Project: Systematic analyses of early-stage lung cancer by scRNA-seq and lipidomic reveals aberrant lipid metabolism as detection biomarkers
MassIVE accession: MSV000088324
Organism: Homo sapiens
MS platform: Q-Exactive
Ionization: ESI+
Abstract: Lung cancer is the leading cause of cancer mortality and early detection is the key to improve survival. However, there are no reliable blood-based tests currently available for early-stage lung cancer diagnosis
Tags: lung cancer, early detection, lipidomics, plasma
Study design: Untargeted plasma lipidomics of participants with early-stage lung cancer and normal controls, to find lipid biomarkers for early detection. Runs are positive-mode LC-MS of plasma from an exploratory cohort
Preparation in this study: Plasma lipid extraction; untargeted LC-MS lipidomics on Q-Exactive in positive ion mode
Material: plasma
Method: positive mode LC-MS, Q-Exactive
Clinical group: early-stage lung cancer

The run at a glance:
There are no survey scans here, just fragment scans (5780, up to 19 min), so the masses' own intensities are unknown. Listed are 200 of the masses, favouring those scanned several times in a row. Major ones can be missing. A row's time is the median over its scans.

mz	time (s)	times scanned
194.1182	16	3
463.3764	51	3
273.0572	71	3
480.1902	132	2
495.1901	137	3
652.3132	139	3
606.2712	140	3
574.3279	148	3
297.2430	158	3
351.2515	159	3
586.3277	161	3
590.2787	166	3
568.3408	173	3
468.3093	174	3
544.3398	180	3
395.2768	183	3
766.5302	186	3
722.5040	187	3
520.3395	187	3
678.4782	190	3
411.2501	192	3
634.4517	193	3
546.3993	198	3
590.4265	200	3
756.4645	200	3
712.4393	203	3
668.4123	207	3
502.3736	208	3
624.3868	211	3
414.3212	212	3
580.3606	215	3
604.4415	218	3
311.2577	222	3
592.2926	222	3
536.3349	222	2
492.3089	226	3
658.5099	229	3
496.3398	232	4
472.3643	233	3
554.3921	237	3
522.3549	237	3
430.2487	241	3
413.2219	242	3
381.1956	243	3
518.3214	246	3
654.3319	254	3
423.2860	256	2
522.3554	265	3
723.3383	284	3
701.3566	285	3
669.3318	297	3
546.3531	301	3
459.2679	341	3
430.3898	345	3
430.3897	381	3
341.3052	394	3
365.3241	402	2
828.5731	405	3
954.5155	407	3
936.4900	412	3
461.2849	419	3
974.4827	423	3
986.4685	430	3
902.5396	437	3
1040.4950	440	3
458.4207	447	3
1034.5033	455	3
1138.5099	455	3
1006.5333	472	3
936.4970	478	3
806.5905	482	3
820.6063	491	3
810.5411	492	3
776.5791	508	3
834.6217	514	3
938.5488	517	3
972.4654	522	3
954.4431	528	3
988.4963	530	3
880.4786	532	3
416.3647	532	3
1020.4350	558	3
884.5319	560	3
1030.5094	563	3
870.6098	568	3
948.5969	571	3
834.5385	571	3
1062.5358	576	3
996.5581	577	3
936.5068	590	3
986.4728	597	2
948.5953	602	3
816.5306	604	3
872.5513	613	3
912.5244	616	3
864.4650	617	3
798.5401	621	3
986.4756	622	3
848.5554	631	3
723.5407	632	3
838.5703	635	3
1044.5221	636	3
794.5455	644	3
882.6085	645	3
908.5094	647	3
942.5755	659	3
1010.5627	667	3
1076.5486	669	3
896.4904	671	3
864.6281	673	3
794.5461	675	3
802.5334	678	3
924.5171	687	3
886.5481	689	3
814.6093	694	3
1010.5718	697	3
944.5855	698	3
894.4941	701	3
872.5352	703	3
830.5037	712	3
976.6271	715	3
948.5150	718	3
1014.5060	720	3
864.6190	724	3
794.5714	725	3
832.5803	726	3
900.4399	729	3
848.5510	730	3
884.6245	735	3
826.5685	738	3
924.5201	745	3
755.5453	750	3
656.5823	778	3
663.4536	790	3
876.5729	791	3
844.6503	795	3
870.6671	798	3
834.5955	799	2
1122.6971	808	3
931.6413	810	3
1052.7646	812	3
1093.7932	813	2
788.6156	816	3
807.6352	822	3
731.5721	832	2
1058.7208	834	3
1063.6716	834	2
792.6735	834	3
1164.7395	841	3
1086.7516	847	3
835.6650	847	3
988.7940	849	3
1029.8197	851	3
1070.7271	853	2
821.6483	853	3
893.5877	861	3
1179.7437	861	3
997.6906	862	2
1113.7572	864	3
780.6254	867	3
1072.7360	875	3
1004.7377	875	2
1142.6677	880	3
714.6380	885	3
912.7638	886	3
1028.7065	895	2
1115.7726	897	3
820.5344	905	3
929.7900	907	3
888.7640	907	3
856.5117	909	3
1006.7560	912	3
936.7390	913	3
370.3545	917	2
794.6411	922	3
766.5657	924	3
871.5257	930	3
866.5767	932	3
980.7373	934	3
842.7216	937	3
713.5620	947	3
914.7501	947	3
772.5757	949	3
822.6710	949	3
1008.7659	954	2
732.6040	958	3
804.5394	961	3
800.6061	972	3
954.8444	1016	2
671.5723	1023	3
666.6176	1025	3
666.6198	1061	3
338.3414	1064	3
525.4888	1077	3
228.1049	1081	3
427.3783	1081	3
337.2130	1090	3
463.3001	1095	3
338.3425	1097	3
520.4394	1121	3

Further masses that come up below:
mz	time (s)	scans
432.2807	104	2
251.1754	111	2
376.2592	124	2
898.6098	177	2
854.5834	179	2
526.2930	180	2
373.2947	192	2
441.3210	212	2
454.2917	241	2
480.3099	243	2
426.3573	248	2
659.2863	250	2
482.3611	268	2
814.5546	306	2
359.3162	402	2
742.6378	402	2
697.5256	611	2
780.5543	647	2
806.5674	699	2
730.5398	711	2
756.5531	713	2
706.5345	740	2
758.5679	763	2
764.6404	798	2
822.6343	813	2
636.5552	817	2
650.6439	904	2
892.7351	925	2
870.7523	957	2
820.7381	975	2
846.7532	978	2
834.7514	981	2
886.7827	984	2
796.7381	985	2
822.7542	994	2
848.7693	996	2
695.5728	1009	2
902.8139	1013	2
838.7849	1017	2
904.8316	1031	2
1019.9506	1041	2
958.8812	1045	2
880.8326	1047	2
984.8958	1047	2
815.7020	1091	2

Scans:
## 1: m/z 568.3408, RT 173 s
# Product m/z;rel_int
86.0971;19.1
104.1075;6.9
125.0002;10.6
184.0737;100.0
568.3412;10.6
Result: LPC 22:6, C30H50NO7P, [M+H]+; lysophosphatidylcholine by its class-specific fragments.
Peaks: 568.3412: C30H51NO7P+ precursor | 125.0002: C2H6O4P+ | 104.1075: C5H14NO+ | 86.0971: C5H12N+

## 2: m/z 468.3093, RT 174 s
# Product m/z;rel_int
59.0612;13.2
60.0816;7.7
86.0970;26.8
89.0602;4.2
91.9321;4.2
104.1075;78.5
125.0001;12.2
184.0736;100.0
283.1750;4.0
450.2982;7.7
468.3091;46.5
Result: Lipid: LPC 14:0 (C22H46NO7P, [M+H]+).
Peaks: 468.3091: C22H47NO7P+ precursor | 450.2982: C22H45NO6P+ | 125.0001: C2H6O4P+ | 104.1075: C5H14NO+ | 89.0602: C4H9O2+ | 86.0970: C5H12N+ | 60.0816: C3H10N+

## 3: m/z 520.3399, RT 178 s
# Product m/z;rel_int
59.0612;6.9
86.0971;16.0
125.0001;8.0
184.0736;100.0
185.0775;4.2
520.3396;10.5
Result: [M+H]+ of LPC 18:2, C26H50NO7P (rule-based lipid annotation). The chain is known only by its carbons and double bonds.
Peaks: 520.3396: C26H51NO7P+ precursor | 125.0001: C2H6O4P+ | 86.0971: C5H12N+

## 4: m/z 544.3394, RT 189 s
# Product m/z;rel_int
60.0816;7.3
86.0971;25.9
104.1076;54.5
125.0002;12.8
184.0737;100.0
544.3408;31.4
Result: Level 3: LPC 20:4 | C28H50NO7P | [M+H]+.
Peaks: 544.3408: C28H51NO7P+ precursor | 125.0002: C2H6O4P+ | 104.1076: C5H14NO+ | 86.0971: C5H12N+ | 60.0816: C3H10N+

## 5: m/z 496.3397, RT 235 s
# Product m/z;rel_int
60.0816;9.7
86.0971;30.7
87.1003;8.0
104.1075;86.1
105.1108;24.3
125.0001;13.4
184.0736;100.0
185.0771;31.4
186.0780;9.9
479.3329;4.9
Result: Fragments are those of a lysophosphatidylcholine. Mass fits LPC 16:0, C24H50NO7P, as [M+H]+.
Peaks: 125.0001: C2H6O4P+ | 104.1075: C5H14NO+ | 86.0971: C5H12N+ | 60.0816: C3H10N+

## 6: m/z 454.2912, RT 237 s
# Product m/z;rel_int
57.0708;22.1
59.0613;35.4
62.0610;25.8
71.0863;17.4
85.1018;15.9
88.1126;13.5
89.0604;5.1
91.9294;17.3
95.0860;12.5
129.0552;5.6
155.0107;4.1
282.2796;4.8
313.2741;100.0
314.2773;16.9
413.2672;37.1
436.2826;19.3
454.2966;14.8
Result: LPE 16:0, C21H44NO7P, [M+H]+; lysophosphatidylethanolamine by its class-specific fragments.
Peaks: 454.2966: C21H45NO7P+ precursor | 436.2826: C21H43NO6P+ | 413.2672: C19H42O7P+ | 313.2741: C19H37O3+ | 282.2796: C18H36NO+ | 155.0107: C3H8O5P+ | 129.0552: C6H9O3+ | 95.0860: C7H11+ | 89.0604: C4H9O2+ | 88.1126: C5H14N+ | 85.1018: C6H13+ | 71.0863: C5H11+ | 62.0610: C2H8NO+ | 57.0708: C4H9+

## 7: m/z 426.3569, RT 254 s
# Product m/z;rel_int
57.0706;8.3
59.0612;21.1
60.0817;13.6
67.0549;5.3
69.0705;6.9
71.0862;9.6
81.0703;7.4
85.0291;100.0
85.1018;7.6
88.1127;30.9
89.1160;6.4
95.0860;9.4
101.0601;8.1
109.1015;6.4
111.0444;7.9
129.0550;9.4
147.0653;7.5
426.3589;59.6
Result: C25H47NO4, [M+H]+: CAR 18:1 or an isomer (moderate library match).
Peaks: 426.3589: C25H48NO4+ precursor | 109.1015: C8H13+ | 95.0860: C7H11+ | 85.0291: C4H5O2+ | 81.0703: C6H9+ | 71.0862: C5H11+ | 69.0705: C5H9+ | 67.0549: C5H7+ | 60.0817: C3H10N+ | 57.0706: C4H9+

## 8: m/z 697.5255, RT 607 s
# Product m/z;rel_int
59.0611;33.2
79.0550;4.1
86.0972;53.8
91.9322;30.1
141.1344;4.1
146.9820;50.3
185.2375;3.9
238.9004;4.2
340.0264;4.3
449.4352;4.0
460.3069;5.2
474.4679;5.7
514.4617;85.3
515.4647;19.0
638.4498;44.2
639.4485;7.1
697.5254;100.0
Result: [M+Na]+ of SM 32:1;O2, C37H75N2O6P.
Peaks: 697.5254: C37H75N2NaO6P+ precursor | 639.4485: C33H65N2NaO6P+ | 638.4498: C34H66NNaO6P+ | 146.9820: C2H5NaO4P+ | 86.0972: C5H12N+ | 79.0550: C6H7+ | 59.0611: C2H7N2+

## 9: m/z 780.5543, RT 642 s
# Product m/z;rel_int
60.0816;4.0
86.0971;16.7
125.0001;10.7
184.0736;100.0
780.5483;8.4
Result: phosphatidylcholine; PC 36:5; C44H78NO8P; [M+H]+. Sum composition; the individual chains are not resolved.
Peaks: 780.5483: C44H79NO8P+ precursor | 125.0001: C2H6O4P+ | 86.0971: C5H12N+ | 60.0816: C3H10N+

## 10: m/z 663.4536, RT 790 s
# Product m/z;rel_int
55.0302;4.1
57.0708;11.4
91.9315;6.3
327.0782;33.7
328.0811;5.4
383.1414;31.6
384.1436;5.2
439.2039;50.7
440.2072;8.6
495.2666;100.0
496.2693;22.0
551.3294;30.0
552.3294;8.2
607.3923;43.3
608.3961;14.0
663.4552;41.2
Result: C42H63O4P, seen as [M+H]+. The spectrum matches Tris(2,4-di-tert-butylphenyl)phosphate, CC(C)(C)c1ccc(OP(=O)(Oc2ccc(C(C)(C)C)cc2C(C)(C)C)Oc2ccc(C(C)(C)C)cc2C(C)(C)C)c(C(C)(C)C)c1 (MSI level 2). Regioisomers cannot be ruled out by MS2.
Peaks: 663.4552: C42H64O4P+ precursor | 607.3923: C38H56O4P+ | 551.3294: C34H48O4P+ | 495.2666: C30H40O4P+ | 439.2039: C26H32O4P+ | 383.1414: C22H24O4P+ | 327.0782: C18H16O4P+

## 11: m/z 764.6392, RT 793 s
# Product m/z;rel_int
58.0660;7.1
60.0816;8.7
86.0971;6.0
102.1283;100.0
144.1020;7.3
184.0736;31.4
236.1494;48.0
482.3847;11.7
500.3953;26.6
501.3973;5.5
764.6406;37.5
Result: DGTS 36:2, C46H85NO7, [M+H]+; DGTS or DGTA betaine lipid by its class-specific fragments.
Peaks: 764.6406: C46H86NO7+ precursor | 500.3953: C28H54NO6+ | 482.3847: C28H52NO5+ | 236.1494: C10H22NO5+ | 144.1020: C7H14NO2+ | 102.1283: C6H16N+ | 58.0660: C3H8N+

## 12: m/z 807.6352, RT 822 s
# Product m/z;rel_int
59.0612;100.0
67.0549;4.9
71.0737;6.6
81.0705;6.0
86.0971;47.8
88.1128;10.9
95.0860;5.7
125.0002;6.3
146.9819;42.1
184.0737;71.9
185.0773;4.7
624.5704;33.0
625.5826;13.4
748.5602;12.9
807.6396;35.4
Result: [M+Na]+ of SM 40:2;O2, C45H89N2O6P.
Peaks: 807.6396: C45H89N2NaO6P+ precursor | 748.5602: C42H80NNaO6P+ | 146.9819: C2H5NaO4P+ | 95.0860: C7H11+ | 88.1128: C5H14N+ | 86.0971: C5H12N+ | 81.0705: C6H9+ | 67.0549: C5H7+ | 59.0612: C2H7N2+

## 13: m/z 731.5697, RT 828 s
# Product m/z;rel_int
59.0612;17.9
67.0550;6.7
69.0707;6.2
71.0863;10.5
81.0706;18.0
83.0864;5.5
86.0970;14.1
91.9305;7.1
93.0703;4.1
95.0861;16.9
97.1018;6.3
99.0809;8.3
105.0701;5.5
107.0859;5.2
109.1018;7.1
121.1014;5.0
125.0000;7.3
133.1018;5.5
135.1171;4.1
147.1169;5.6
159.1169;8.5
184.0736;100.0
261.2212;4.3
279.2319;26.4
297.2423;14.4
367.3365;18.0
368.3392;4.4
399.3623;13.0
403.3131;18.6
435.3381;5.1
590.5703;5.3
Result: A weak lead: SM 35:2;O3, C40H79N2O7P, [M+H]+. A better scan would help confirm this.
Peaks: 435.3381: C22H48N2O4P+ | 403.3131: C21H44N2O3P+ | 367.3365: C27H43+ | 297.2423: C18H33O3+ | 279.2319: C18H31O2+ | 261.2212: C18H29O+ | 159.1169: C12H15+ | 147.1169: C11H15+ | 135.1171: C10H15+ | 133.1018: C10H13+ | 125.0000: C2H6O4P+ | 121.1014: C9H13+ | 109.1018: C8H13+ | 107.0859: C8H11+ | 105.0701: C8H9+ | 99.0809: C6H11O+ | 97.1018: C7H13+ | 95.0861: C7H11+ | 93.0703: C7H9+ | 86.0970: C5H12N+ | 83.0864: C6H11+ | 81.0706: C6H9+ | 71.0863: C5H11+ | 69.0707: C5H9+ | 67.0550: C5H7+ | 59.0612: C2H7N2+

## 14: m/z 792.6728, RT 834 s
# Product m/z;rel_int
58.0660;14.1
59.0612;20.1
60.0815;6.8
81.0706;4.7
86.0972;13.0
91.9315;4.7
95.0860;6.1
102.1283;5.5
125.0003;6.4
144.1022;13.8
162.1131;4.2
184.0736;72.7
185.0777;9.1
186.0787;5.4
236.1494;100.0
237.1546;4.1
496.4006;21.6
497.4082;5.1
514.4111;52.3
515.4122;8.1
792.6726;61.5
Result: DGTS or DGTA betaine lipid; DGTS 38:2; C48H89NO7; [M+H]+.
Peaks: 792.6726: C48H90NO7+ precursor | 514.4111: C29H56NO6+ | 496.4006: C29H54NO5+ | 236.1494: C10H22NO5+ | 162.1131: C7H16NO3+ | 144.1022: C7H14NO2+ | 102.1283: C6H16N+ | 95.0860: C7H11+ | 81.0706: C6H9+ | 58.0660: C3H8N+

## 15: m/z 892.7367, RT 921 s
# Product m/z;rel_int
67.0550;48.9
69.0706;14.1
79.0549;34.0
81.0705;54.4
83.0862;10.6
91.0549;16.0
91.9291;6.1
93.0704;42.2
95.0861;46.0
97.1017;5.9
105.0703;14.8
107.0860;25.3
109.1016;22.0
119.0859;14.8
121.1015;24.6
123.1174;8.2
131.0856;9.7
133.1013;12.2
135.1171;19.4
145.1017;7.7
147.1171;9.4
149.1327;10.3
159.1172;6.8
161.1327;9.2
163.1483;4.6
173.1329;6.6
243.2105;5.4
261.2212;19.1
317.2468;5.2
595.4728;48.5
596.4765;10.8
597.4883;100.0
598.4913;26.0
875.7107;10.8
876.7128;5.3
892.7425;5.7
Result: Level 3: TG 54:8 | C57H94O6 | [M+NH4]+.
Peaks: 892.7425: C57H98NO6+ precursor | 875.7107: C57H95O6+ | 597.4883: C39H65O4+ | 595.4728: C39H63O4+ | 317.2468: C21H33O2+ | 261.2212: C18H29O+ | 243.2105: C18H27+ | 173.1329: C13H17+ | 163.1483: C12H19+ | 161.1327: C12H17+ | 159.1172: C12H15+ | 149.1327: C11H17+ | 147.1171: C11H15+ | 145.1017: C11H13+ | 135.1171: C10H15+ | 133.1013: C10H13+ | 131.0856: C10H11+ | 123.1174: C9H15+ | 121.1015: C9H13+ | 119.0859: C9H11+ | 109.1016: C8H13+ | 107.0860: C8H11+ | 105.0703: C8H9+ | 97.1017: C7H13+ | 95.0861: C7H11+ | 93.0704: C7H9+ | 91.0549: C7H7+ | 83.0862: C6H11+ | 81.0705: C6H9+ | 79.0549: C6H7+ | 69.0706: C5H9+ | 67.0550: C5H7+

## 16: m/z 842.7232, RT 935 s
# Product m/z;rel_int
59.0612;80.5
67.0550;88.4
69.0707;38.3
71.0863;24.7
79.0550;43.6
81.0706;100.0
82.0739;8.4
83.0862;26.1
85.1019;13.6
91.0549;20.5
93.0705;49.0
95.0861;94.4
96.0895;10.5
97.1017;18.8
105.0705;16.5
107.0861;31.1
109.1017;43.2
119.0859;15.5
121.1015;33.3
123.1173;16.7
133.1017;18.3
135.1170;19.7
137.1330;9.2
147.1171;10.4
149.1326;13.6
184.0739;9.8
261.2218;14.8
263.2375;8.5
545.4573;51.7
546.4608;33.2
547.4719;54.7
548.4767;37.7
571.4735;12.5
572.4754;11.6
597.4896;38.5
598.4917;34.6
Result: triacylglycerol; TG 50:5; C53H92O6; [M+NH4]+. Sum composition; the individual chains are not resolved.
Peaks: 597.4896: C39H65O4+ | 571.4735: C37H63O4+ | 547.4719: C35H63O4+ | 545.4573: C35H61O4+ | 263.2375: C18H31O+ | 261.2218: C18H29O+ | 149.1326: C11H17+ | 147.1171: C11H15+ | 137.1330: C10H17+ | 135.1170: C10H15+ | 133.1017: C10H13+ | 123.1173: C9H15+ | 121.1015: C9H13+ | 119.0859: C9H11+ | 109.1017: C8H13+ | 107.0861: C8H11+ | 105.0705: C8H9+ | 97.1017: C7H13+ | 95.0861: C7H11+ | 93.0705: C7H9+ | 91.0549: C7H7+ | 85.1019: C6H13+ | 83.0862: C6H11+ | 81.0706: C6H9+ | 79.0550: C6H7+ | 71.0863: C5H11+ | 69.0707: C5H9+ | 67.0550: C5H7+

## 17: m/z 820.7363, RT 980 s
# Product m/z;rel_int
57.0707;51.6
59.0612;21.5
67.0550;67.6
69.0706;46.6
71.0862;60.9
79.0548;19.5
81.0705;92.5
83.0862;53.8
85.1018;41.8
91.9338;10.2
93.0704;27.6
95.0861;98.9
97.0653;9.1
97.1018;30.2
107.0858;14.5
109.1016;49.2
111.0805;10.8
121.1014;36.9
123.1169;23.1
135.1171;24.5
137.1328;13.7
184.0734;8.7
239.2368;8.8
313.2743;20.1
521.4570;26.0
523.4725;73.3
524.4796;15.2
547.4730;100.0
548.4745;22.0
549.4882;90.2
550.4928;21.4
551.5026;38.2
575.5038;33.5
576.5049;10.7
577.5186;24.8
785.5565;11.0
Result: Level 3: TG 48:2 | C51H94O6 | [M+NH4]+.
Peaks: 577.5186: C37H69O4+ | 575.5038: C37H67O4+ | 551.5026: C35H67O4+ | 549.4882: C35H65O4+ | 547.4730: C35H63O4+ | 523.4725: C33H63O4+ | 521.4570: C33H61O4+ | 313.2743: C19H37O3+ | 239.2368: C16H31O+ | 137.1328: C10H17+ | 135.1171: C10H15+ | 123.1169: C9H15+ | 121.1014: C9H13+ | 111.0805: C7H11O+ | 109.1016: C8H13+ | 107.0858: C8H11+ | 97.1018: C7H13+ | 97.0653: C6H9O+ | 95.0861: C7H11+ | 93.0704: C7H9+ | 85.1018: C6H13+ | 83.0862: C6H11+ | 81.0705: C6H9+ | 79.0548: C6H7+ | 71.0862: C5H11+ | 69.0706: C5H9+ | 67.0550: C5H7+ | 57.0707: C4H9+

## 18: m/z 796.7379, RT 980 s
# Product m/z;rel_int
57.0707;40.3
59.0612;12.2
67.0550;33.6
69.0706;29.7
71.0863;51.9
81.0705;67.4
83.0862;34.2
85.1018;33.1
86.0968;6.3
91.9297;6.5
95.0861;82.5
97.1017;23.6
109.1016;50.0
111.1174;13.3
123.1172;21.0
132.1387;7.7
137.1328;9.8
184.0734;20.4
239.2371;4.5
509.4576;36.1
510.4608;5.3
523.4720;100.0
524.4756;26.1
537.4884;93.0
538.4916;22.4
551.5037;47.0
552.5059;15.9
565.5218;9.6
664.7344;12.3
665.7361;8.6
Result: triacylglycerol; TG 46:0; C49H94O6; [M+NH4]+. Only the total of carbons and double bonds is known.
Peaks: 664.7344: C45H94NO+ | 565.5218: C36H69O4+ | 551.5037: C35H67O4+ | 537.4884: C34H65O4+ | 523.4720: C33H63O4+ | 509.4576: C32H61O4+ | 239.2371: C16H31O+ | 137.1328: C10H17+ | 132.1387: C7H18NO+ | 123.1172: C9H15+ | 111.1174: C8H15+ | 109.1016: C8H13+ | 97.1017: C7H13+ | 95.0861: C7H11+ | 85.1018: C6H13+ | 83.0862: C6H11+ | 81.0705: C6H9+ | 71.0863: C5H11+ | 69.0706: C5H9+ | 67.0550: C5H7+ | 57.0707: C4H9+

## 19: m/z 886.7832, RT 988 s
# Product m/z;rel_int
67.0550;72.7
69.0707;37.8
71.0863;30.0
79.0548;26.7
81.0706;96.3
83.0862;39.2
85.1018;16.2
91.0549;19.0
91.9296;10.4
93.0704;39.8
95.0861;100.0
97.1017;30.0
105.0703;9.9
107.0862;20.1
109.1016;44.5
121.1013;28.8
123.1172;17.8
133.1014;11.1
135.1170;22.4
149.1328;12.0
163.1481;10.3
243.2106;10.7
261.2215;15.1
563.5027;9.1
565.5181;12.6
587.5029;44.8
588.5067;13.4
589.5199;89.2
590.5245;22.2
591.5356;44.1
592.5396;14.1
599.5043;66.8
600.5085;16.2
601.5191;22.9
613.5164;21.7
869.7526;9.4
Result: Lipid: TG 53:4 (C56H100O6, [M+NH4]+).
Peaks: 601.5191: C39H69O4+ | 599.5043: C39H67O4+ | 591.5356: C38H71O4+ | 589.5199: C38H69O4+ | 587.5029: C38H67O4+ | 565.5181: C36H69O4+ | 563.5027: C36H67O4+ | 261.2215: C18H29O+ | 243.2106: C18H27+ | 163.1481: C12H19+ | 149.1328: C11H17+ | 135.1170: C10H15+ | 133.1014: C10H13+ | 123.1172: C9H15+ | 121.1013: C9H13+ | 109.1016: C8H13+ | 107.0862: C8H11+ | 105.0703: C8H9+ | 97.1017: C7H13+ | 95.0861: C7H11+ | 93.0704: C7H9+ | 91.0549: C7H7+ | 85.1018: C6H13+ | 83.0862: C6H11+ | 81.0706: C6H9+ | 79.0548: C6H7+ | 71.0863: C5H11+ | 69.0707: C5H9+ | 67.0550: C5H7+

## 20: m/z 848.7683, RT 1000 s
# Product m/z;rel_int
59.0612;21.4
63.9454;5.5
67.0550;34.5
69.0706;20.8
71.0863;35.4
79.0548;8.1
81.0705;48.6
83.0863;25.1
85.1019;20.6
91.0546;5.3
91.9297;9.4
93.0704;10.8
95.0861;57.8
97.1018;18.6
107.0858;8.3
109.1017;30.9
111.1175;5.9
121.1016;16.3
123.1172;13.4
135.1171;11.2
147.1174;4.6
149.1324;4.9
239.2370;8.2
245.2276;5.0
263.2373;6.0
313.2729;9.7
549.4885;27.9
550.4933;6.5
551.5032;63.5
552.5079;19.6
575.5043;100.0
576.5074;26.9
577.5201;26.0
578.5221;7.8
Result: [M+NH4]+ of TG 50:2, C53H98O6 (rule-based lipid annotation). Sum composition; the individual chains are not resolved.
Peaks: 577.5201: C37H69O4+ | 575.5043: C37H67O4+ | 551.5032: C35H67O4+ | 549.4885: C35H65O4+ | 313.2729: C19H37O3+ | 263.2373: C18H31O+ | 245.2276: C18H29+ | 239.2370: C16H31O+ | 149.1324: C11H17+ | 147.1174: C11H15+ | 135.1171: C10H15+ | 123.1172: C9H15+ | 121.1016: C9H13+ | 111.1175: C8H15+ | 109.1017: C8H13+ | 107.0858: C8H11+ | 97.1018: C7H13+ | 95.0861: C7H11+ | 93.0704: C7H9+ | 91.0546: C7H7+ | 85.1019: C6H13+ | 83.0863: C6H11+ | 81.0705: C6H9+ | 79.0548: C6H7+ | 71.0863: C5H11+ | 69.0706: C5H9+ | 67.0550: C5H7+

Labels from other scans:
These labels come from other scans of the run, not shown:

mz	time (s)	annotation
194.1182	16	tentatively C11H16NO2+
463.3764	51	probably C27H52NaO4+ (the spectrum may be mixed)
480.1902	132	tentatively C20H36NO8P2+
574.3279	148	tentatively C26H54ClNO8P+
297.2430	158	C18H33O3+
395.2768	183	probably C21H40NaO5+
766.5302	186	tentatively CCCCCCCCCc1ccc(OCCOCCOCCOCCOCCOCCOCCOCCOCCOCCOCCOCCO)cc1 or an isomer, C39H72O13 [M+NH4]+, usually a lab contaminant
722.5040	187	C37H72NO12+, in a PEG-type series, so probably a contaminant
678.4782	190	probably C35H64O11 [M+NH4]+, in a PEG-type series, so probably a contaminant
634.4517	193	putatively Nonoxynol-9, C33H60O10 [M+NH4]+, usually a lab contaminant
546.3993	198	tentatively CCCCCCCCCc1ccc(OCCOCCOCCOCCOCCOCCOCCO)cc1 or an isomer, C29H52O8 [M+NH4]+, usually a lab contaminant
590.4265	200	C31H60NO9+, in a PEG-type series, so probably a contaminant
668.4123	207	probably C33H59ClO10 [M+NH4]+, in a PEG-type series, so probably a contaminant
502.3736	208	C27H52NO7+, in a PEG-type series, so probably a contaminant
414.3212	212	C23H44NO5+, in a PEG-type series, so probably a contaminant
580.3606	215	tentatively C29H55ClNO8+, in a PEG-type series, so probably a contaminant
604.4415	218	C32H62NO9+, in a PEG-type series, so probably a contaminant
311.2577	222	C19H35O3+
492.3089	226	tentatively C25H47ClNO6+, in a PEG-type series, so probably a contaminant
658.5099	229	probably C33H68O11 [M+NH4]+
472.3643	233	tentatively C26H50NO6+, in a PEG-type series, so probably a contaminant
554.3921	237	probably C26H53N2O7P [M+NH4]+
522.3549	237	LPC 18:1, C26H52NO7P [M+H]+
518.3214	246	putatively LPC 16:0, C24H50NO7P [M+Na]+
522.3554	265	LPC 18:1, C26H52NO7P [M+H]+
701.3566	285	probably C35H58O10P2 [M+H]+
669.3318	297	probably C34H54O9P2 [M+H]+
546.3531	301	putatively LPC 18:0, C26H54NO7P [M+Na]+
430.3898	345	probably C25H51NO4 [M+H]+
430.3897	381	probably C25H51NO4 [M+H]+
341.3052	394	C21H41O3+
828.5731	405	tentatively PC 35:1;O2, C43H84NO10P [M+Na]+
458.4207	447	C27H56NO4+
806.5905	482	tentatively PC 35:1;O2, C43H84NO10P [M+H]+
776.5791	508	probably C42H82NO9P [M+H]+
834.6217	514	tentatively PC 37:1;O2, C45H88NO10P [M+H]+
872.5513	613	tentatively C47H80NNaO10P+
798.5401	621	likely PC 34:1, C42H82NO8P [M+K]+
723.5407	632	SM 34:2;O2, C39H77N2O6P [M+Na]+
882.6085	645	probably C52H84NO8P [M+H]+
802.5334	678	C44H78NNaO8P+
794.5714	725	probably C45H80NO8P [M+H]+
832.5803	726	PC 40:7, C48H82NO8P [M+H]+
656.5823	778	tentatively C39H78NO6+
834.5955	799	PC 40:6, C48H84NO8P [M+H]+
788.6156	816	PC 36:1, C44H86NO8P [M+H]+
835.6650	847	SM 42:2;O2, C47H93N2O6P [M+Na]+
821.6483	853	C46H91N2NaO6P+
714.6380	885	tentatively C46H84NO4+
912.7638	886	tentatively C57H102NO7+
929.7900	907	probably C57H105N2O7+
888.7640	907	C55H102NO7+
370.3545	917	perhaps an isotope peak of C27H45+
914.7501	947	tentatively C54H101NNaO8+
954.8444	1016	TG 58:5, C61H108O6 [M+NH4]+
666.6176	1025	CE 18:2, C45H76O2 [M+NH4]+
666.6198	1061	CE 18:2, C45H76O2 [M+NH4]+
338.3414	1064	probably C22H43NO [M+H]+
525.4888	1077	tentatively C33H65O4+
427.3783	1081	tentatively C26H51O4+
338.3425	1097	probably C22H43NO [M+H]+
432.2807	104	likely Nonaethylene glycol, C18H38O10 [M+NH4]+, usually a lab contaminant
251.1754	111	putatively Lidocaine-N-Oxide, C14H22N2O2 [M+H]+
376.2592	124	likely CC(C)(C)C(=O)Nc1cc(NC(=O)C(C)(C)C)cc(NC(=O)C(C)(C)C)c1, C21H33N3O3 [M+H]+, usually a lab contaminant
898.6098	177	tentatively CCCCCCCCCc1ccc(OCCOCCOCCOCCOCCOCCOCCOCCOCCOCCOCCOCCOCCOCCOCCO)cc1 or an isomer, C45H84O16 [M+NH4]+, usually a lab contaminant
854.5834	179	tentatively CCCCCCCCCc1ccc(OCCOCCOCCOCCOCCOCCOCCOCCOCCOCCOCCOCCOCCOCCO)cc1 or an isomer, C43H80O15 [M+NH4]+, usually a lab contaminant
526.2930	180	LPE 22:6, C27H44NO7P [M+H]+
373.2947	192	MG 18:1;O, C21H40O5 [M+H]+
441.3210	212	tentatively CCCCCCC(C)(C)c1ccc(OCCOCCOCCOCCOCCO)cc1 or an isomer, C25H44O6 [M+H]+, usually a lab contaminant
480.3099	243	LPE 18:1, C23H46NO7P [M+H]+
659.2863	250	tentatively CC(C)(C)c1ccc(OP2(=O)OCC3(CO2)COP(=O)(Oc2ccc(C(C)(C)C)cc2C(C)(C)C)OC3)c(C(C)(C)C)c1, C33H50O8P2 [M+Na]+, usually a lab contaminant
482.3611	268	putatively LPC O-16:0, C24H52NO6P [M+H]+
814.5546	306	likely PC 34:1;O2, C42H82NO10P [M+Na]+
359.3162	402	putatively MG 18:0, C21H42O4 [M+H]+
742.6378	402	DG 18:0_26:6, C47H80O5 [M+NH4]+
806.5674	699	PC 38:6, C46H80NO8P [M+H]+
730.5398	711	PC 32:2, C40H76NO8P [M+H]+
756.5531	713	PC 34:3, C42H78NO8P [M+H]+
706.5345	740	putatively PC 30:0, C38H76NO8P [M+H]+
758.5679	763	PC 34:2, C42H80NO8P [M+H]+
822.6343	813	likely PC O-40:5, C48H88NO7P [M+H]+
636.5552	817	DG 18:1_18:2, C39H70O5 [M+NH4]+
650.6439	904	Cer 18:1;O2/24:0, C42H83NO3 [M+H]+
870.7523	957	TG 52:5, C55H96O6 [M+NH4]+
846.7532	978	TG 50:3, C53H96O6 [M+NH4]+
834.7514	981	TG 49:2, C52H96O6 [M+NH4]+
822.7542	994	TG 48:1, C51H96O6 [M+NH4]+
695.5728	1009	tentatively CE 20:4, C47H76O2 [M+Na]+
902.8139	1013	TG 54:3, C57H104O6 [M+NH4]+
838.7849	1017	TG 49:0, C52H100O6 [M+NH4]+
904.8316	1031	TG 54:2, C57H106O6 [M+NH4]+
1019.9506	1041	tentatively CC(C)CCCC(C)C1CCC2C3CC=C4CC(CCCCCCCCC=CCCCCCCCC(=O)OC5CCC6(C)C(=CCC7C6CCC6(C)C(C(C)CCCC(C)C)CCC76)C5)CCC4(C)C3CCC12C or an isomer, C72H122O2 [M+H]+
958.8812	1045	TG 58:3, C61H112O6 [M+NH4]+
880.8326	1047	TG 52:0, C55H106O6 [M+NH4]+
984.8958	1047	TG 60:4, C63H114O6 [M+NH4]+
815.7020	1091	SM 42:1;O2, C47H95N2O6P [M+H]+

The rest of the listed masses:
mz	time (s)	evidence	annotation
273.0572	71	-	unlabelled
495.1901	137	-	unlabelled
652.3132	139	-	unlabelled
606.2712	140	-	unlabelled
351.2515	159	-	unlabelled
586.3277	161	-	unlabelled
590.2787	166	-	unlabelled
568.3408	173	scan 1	LPC 22:6, C30H50NO7P [M+H]+
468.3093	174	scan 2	LPC 14:0, C22H46NO7P [M+H]+
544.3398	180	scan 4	LPC 20:4, C28H50NO7P [M+H]+
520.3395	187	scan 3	LPC 18:2, C26H50NO7P [M+H]+
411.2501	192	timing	probably [M+K]+ of the molecule that gives 373.2947 (MG 18:1;O)
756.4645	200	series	probably a PEG-type polymer or detergent, one of a series with steps of C2H4O
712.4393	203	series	probably a PEG-type polymer or detergent, one of a series with steps of C2H4O
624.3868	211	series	probably a PEG-type polymer or detergent, one of a series with steps of C2H4O
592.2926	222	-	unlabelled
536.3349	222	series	probably a PEG-type polymer or detergent, one of a series with steps of C2H4O
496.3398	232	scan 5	LPC 16:0, C24H50NO7P [M+H]+
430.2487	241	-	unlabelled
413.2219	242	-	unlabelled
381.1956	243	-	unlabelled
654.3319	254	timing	probably [M+NH4]+ of the molecule that gives 659.2863 (C33H50O8P2), usually a lab contaminant
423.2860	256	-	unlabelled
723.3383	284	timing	probably [M+Na]+ of the molecule that gives 701.3566 (C35H58O10P2)
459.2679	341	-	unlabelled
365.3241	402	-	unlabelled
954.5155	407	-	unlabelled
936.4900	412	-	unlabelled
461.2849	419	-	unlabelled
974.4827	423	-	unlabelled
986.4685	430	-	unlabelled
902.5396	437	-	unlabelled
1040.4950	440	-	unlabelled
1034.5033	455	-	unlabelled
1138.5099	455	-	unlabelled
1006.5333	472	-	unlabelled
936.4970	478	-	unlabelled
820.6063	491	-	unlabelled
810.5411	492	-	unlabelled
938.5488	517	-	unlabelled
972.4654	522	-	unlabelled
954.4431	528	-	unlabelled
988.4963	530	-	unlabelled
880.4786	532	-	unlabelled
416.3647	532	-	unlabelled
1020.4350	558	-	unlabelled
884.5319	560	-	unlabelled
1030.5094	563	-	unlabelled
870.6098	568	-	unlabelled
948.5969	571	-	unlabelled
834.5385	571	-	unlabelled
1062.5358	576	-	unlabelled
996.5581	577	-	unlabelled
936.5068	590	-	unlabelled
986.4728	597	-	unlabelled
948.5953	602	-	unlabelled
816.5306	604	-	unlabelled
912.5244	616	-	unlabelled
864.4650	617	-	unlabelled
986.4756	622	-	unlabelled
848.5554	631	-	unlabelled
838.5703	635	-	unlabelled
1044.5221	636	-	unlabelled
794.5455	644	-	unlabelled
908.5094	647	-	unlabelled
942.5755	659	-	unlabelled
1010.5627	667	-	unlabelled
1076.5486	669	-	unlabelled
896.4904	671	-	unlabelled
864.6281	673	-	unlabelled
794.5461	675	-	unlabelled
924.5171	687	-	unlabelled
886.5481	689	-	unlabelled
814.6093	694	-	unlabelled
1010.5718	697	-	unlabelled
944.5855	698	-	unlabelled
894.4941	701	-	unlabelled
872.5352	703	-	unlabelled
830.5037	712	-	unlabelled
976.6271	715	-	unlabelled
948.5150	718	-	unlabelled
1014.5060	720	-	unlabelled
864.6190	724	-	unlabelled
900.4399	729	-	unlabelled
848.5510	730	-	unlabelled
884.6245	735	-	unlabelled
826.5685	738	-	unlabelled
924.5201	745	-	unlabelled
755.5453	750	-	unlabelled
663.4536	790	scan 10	putatively Tris(2,4-di-tert-butylphenyl)phosphate, C42H63O4P [M+H]+, usually a lab contaminant
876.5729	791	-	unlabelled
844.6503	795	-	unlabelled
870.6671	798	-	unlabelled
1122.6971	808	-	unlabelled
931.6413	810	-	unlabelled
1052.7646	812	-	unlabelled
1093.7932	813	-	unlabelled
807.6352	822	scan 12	SM 40:2;O2, C45H89N2O6P [M+Na]+
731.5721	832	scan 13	tentatively SM 35:2;O3, C40H79N2O7P [M+H]+
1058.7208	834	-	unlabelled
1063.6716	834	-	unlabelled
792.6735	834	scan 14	DGTS 38:2, C48H89NO7 [M+H]+
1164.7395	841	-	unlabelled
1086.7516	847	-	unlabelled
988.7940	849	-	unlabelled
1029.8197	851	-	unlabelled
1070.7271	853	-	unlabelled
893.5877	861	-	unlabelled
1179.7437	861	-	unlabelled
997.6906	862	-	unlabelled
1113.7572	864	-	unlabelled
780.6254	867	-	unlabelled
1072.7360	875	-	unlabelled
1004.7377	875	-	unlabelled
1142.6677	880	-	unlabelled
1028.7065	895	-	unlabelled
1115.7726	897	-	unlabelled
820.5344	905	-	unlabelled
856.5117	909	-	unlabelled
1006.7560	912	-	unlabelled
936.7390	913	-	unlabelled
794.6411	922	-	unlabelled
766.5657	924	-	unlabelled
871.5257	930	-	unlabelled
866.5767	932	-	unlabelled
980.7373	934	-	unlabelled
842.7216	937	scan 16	TG 50:5, C53H92O6 [M+NH4]+
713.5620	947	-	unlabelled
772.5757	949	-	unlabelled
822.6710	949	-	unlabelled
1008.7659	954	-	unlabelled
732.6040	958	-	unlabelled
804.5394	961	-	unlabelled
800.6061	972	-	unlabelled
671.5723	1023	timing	probably [M+Na]+ of the molecule that gives 666.6176 (CE 18:2)
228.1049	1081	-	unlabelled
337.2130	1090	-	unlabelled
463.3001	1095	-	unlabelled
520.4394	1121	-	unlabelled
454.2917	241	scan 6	LPE 16:0, C21H44NO7P [M+H]+
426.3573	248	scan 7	tentatively CAR 18:1 or an isomer, C25H47NO4 [M+H]+
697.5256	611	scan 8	SM 32:1;O2, C37H75N2O6P [M+Na]+
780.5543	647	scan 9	PC 36:5, C44H78NO8P [M+H]+
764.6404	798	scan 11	DGTS 36:2, C46H85NO7 [M+H]+
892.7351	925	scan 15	TG 54:8, C57H94O6 [M+NH4]+
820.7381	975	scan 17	TG 48:2, C51H94O6 [M+NH4]+
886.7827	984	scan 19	TG 53:4, C56H100O6 [M+NH4]+
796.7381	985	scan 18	TG 46:0, C49H94O6 [M+NH4]+
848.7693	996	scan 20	TG 50:2, C53H98O6 [M+NH4]+

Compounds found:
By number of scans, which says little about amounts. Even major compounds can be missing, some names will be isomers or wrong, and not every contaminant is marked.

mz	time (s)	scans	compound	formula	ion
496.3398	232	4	LPC 16:0	C24H50NO7P	[M+H]+
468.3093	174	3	LPC 14:0	C22H46NO7P	[M+H]+
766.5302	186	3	tentatively CCCCCCCCCc1ccc(OCCOCCOCCOCCOCCOCCOCCOCCOCCOCCOCCOCCO)cc1 or an isomer, usually a lab contaminant	C39H72O13	[M+NH4]+
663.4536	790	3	putatively Tris(2,4-di-tert-butylphenyl)phosphate, usually a lab contaminant	C42H63O4P	[M+H]+
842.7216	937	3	TG 50:5	C53H92O6	[M+NH4]+
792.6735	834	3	DGTS 38:2	C48H89NO7	[M+H]+
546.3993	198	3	tentatively CCCCCCCCCc1ccc(OCCOCCOCCOCCOCCOCCOCCO)cc1 or an isomer, usually a lab contaminant	C29H52O8	[M+NH4]+
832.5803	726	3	PC 40:7	C48H82NO8P	[M+H]+
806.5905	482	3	tentatively PC 35:1;O2	C43H84NO10P	[M+H]+
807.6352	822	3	SM 40:2;O2	C45H89N2O6P	[M+Na]+
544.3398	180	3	LPC 20:4	C28H50NO7P	[M+H]+
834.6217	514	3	tentatively PC 37:1;O2	C45H88NO10P	[M+H]+
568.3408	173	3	LPC 22:6	C30H50NO7P	[M+H]+
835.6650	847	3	SM 42:2;O2	C47H93N2O6P	[M+Na]+
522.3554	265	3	LPC 18:1	C26H52NO7P	[M+H]+
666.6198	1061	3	CE 18:2	C45H76O2	[M+NH4]+
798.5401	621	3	likely PC 34:1	C42H82NO8P	[M+K]+
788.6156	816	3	PC 36:1	C44H86NO8P	[M+H]+
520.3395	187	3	LPC 18:2	C26H50NO7P	[M+H]+
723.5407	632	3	SM 34:2;O2	C39H77N2O6P	[M+Na]+
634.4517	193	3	putatively Nonoxynol-9, usually a lab contaminant	C33H60O10	[M+NH4]+
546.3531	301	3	putatively LPC 18:0	C26H54NO7P	[M+Na]+
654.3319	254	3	tentatively CC(C)(C)c1ccc(OP2(=O)OCC3(CO2)COP(=O)(Oc2ccc(C(C)(C)C)cc2C(C)(C)C)OC3)c(C(C)(C)C)c1, usually a lab contaminant	C33H50O8P2	probably [M+NH4]+
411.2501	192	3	MG 18:1;O	C21H40O5	probably [M+K]+
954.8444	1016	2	TG 58:5	C61H108O6	[M+NH4]+
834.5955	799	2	PC 40:6	C48H84NO8P	[M+H]+
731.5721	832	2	tentatively SM 35:2;O3	C40H79N2O7P	[M+H]+
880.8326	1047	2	TG 52:0	C55H106O6	[M+NH4]+
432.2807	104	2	likely Nonaethylene glycol, usually a lab contaminant	C18H38O10	[M+NH4]+
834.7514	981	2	TG 49:2	C52H96O6	[M+NH4]+
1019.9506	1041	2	tentatively CC(C)CCCC(C)C1CCC2C3CC=C4CC(CCCCCCCCC=CCCCCCCCC(=O)OC5CCC6(C)C(=CCC7C6CCC6(C)C(C(C)CCCC(C)C)CCC76)C5)CCC4(C)C3CCC12C or an isomer	C72H122O2	[M+H]+
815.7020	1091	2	SM 42:1;O2	C47H95N2O6P	[M+H]+
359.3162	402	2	putatively MG 18:0	C21H42O4	[M+H]+
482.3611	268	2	putatively LPC O-16:0	C24H52NO6P	[M+H]+
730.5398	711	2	PC 32:2	C40H76NO8P	[M+H]+
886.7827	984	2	TG 53:4	C56H100O6	[M+NH4]+
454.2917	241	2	LPE 16:0	C21H44NO7P	[M+H]+
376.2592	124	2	likely CC(C)(C)C(=O)Nc1cc(NC(=O)C(C)(C)C)cc(NC(=O)C(C)(C)C)c1, usually a lab contaminant	C21H33N3O3	[M+H]+
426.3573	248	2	tentatively CAR 18:1 or an isomer	C25H47NO4	[M+H]+
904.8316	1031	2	TG 54:2	C57H106O6	[M+NH4]+
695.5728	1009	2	tentatively CE 20:4	C47H76O2	[M+Na]+
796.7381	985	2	TG 46:0	C49H94O6	[M+NH4]+
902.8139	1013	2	TG 54:3	C57H104O6	[M+NH4]+
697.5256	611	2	SM 32:1;O2	C37H75N2O6P	[M+Na]+
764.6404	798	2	DGTS 36:2	C46H85NO7	[M+H]+
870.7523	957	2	TG 52:5	C55H96O6	[M+NH4]+
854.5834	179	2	tentatively CCCCCCCCCc1ccc(OCCOCCOCCOCCOCCOCCOCCOCCOCCOCCOCCOCCOCCOCCO)cc1 or an isomer, usually a lab contaminant	C43H80O15	[M+NH4]+
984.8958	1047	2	TG 60:4	C63H114O6	[M+NH4]+
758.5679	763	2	PC 34:2	C42H80NO8P	[M+H]+
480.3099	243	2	LPE 18:1	C23H46NO7P	[M+H]+
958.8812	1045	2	TG 58:3	C61H112O6	[M+NH4]+
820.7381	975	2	TG 48:2	C51H94O6	[M+NH4]+
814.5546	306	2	likely PC 34:1;O2	C42H82NO10P	[M+Na]+
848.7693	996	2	TG 50:2	C53H98O6	[M+NH4]+
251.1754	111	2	putatively Lidocaine-N-Oxide	C14H22N2O2	[M+H]+
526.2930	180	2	LPE 22:6	C27H44NO7P	[M+H]+
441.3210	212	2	tentatively CCCCCCC(C)(C)c1ccc(OCCOCCOCCOCCOCCO)cc1 or an isomer, usually a lab contaminant	C25H44O6	[M+H]+
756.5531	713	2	PC 34:3	C42H78NO8P	[M+H]+
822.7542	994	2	TG 48:1	C51H96O6	[M+NH4]+
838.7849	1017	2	TG 49:0	C52H100O6	[M+NH4]+
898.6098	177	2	tentatively CCCCCCCCCc1ccc(OCCOCCOCCOCCOCCOCCOCCOCCOCCOCCOCCOCCOCCOCCOCCO)cc1 or an isomer, usually a lab contaminant	C45H84O16	[M+NH4]+
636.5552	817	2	DG 18:1_18:2	C39H70O5	[M+NH4]+
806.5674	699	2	PC 38:6	C46H80NO8P	[M+H]+
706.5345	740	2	putatively PC 30:0	C38H76NO8P	[M+H]+
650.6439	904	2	Cer 18:1;O2/24:0	C42H83NO3	[M+H]+
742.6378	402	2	DG 18:0_26:6	C47H80O5	[M+NH4]+
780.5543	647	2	PC 36:5	C44H78NO8P	[M+H]+
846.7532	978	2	TG 50:3	C53H96O6	[M+NH4]+
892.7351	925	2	TG 54:8	C57H94O6	[M+NH4]+
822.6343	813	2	likely PC O-40:5	C48H88NO7P	[M+H]+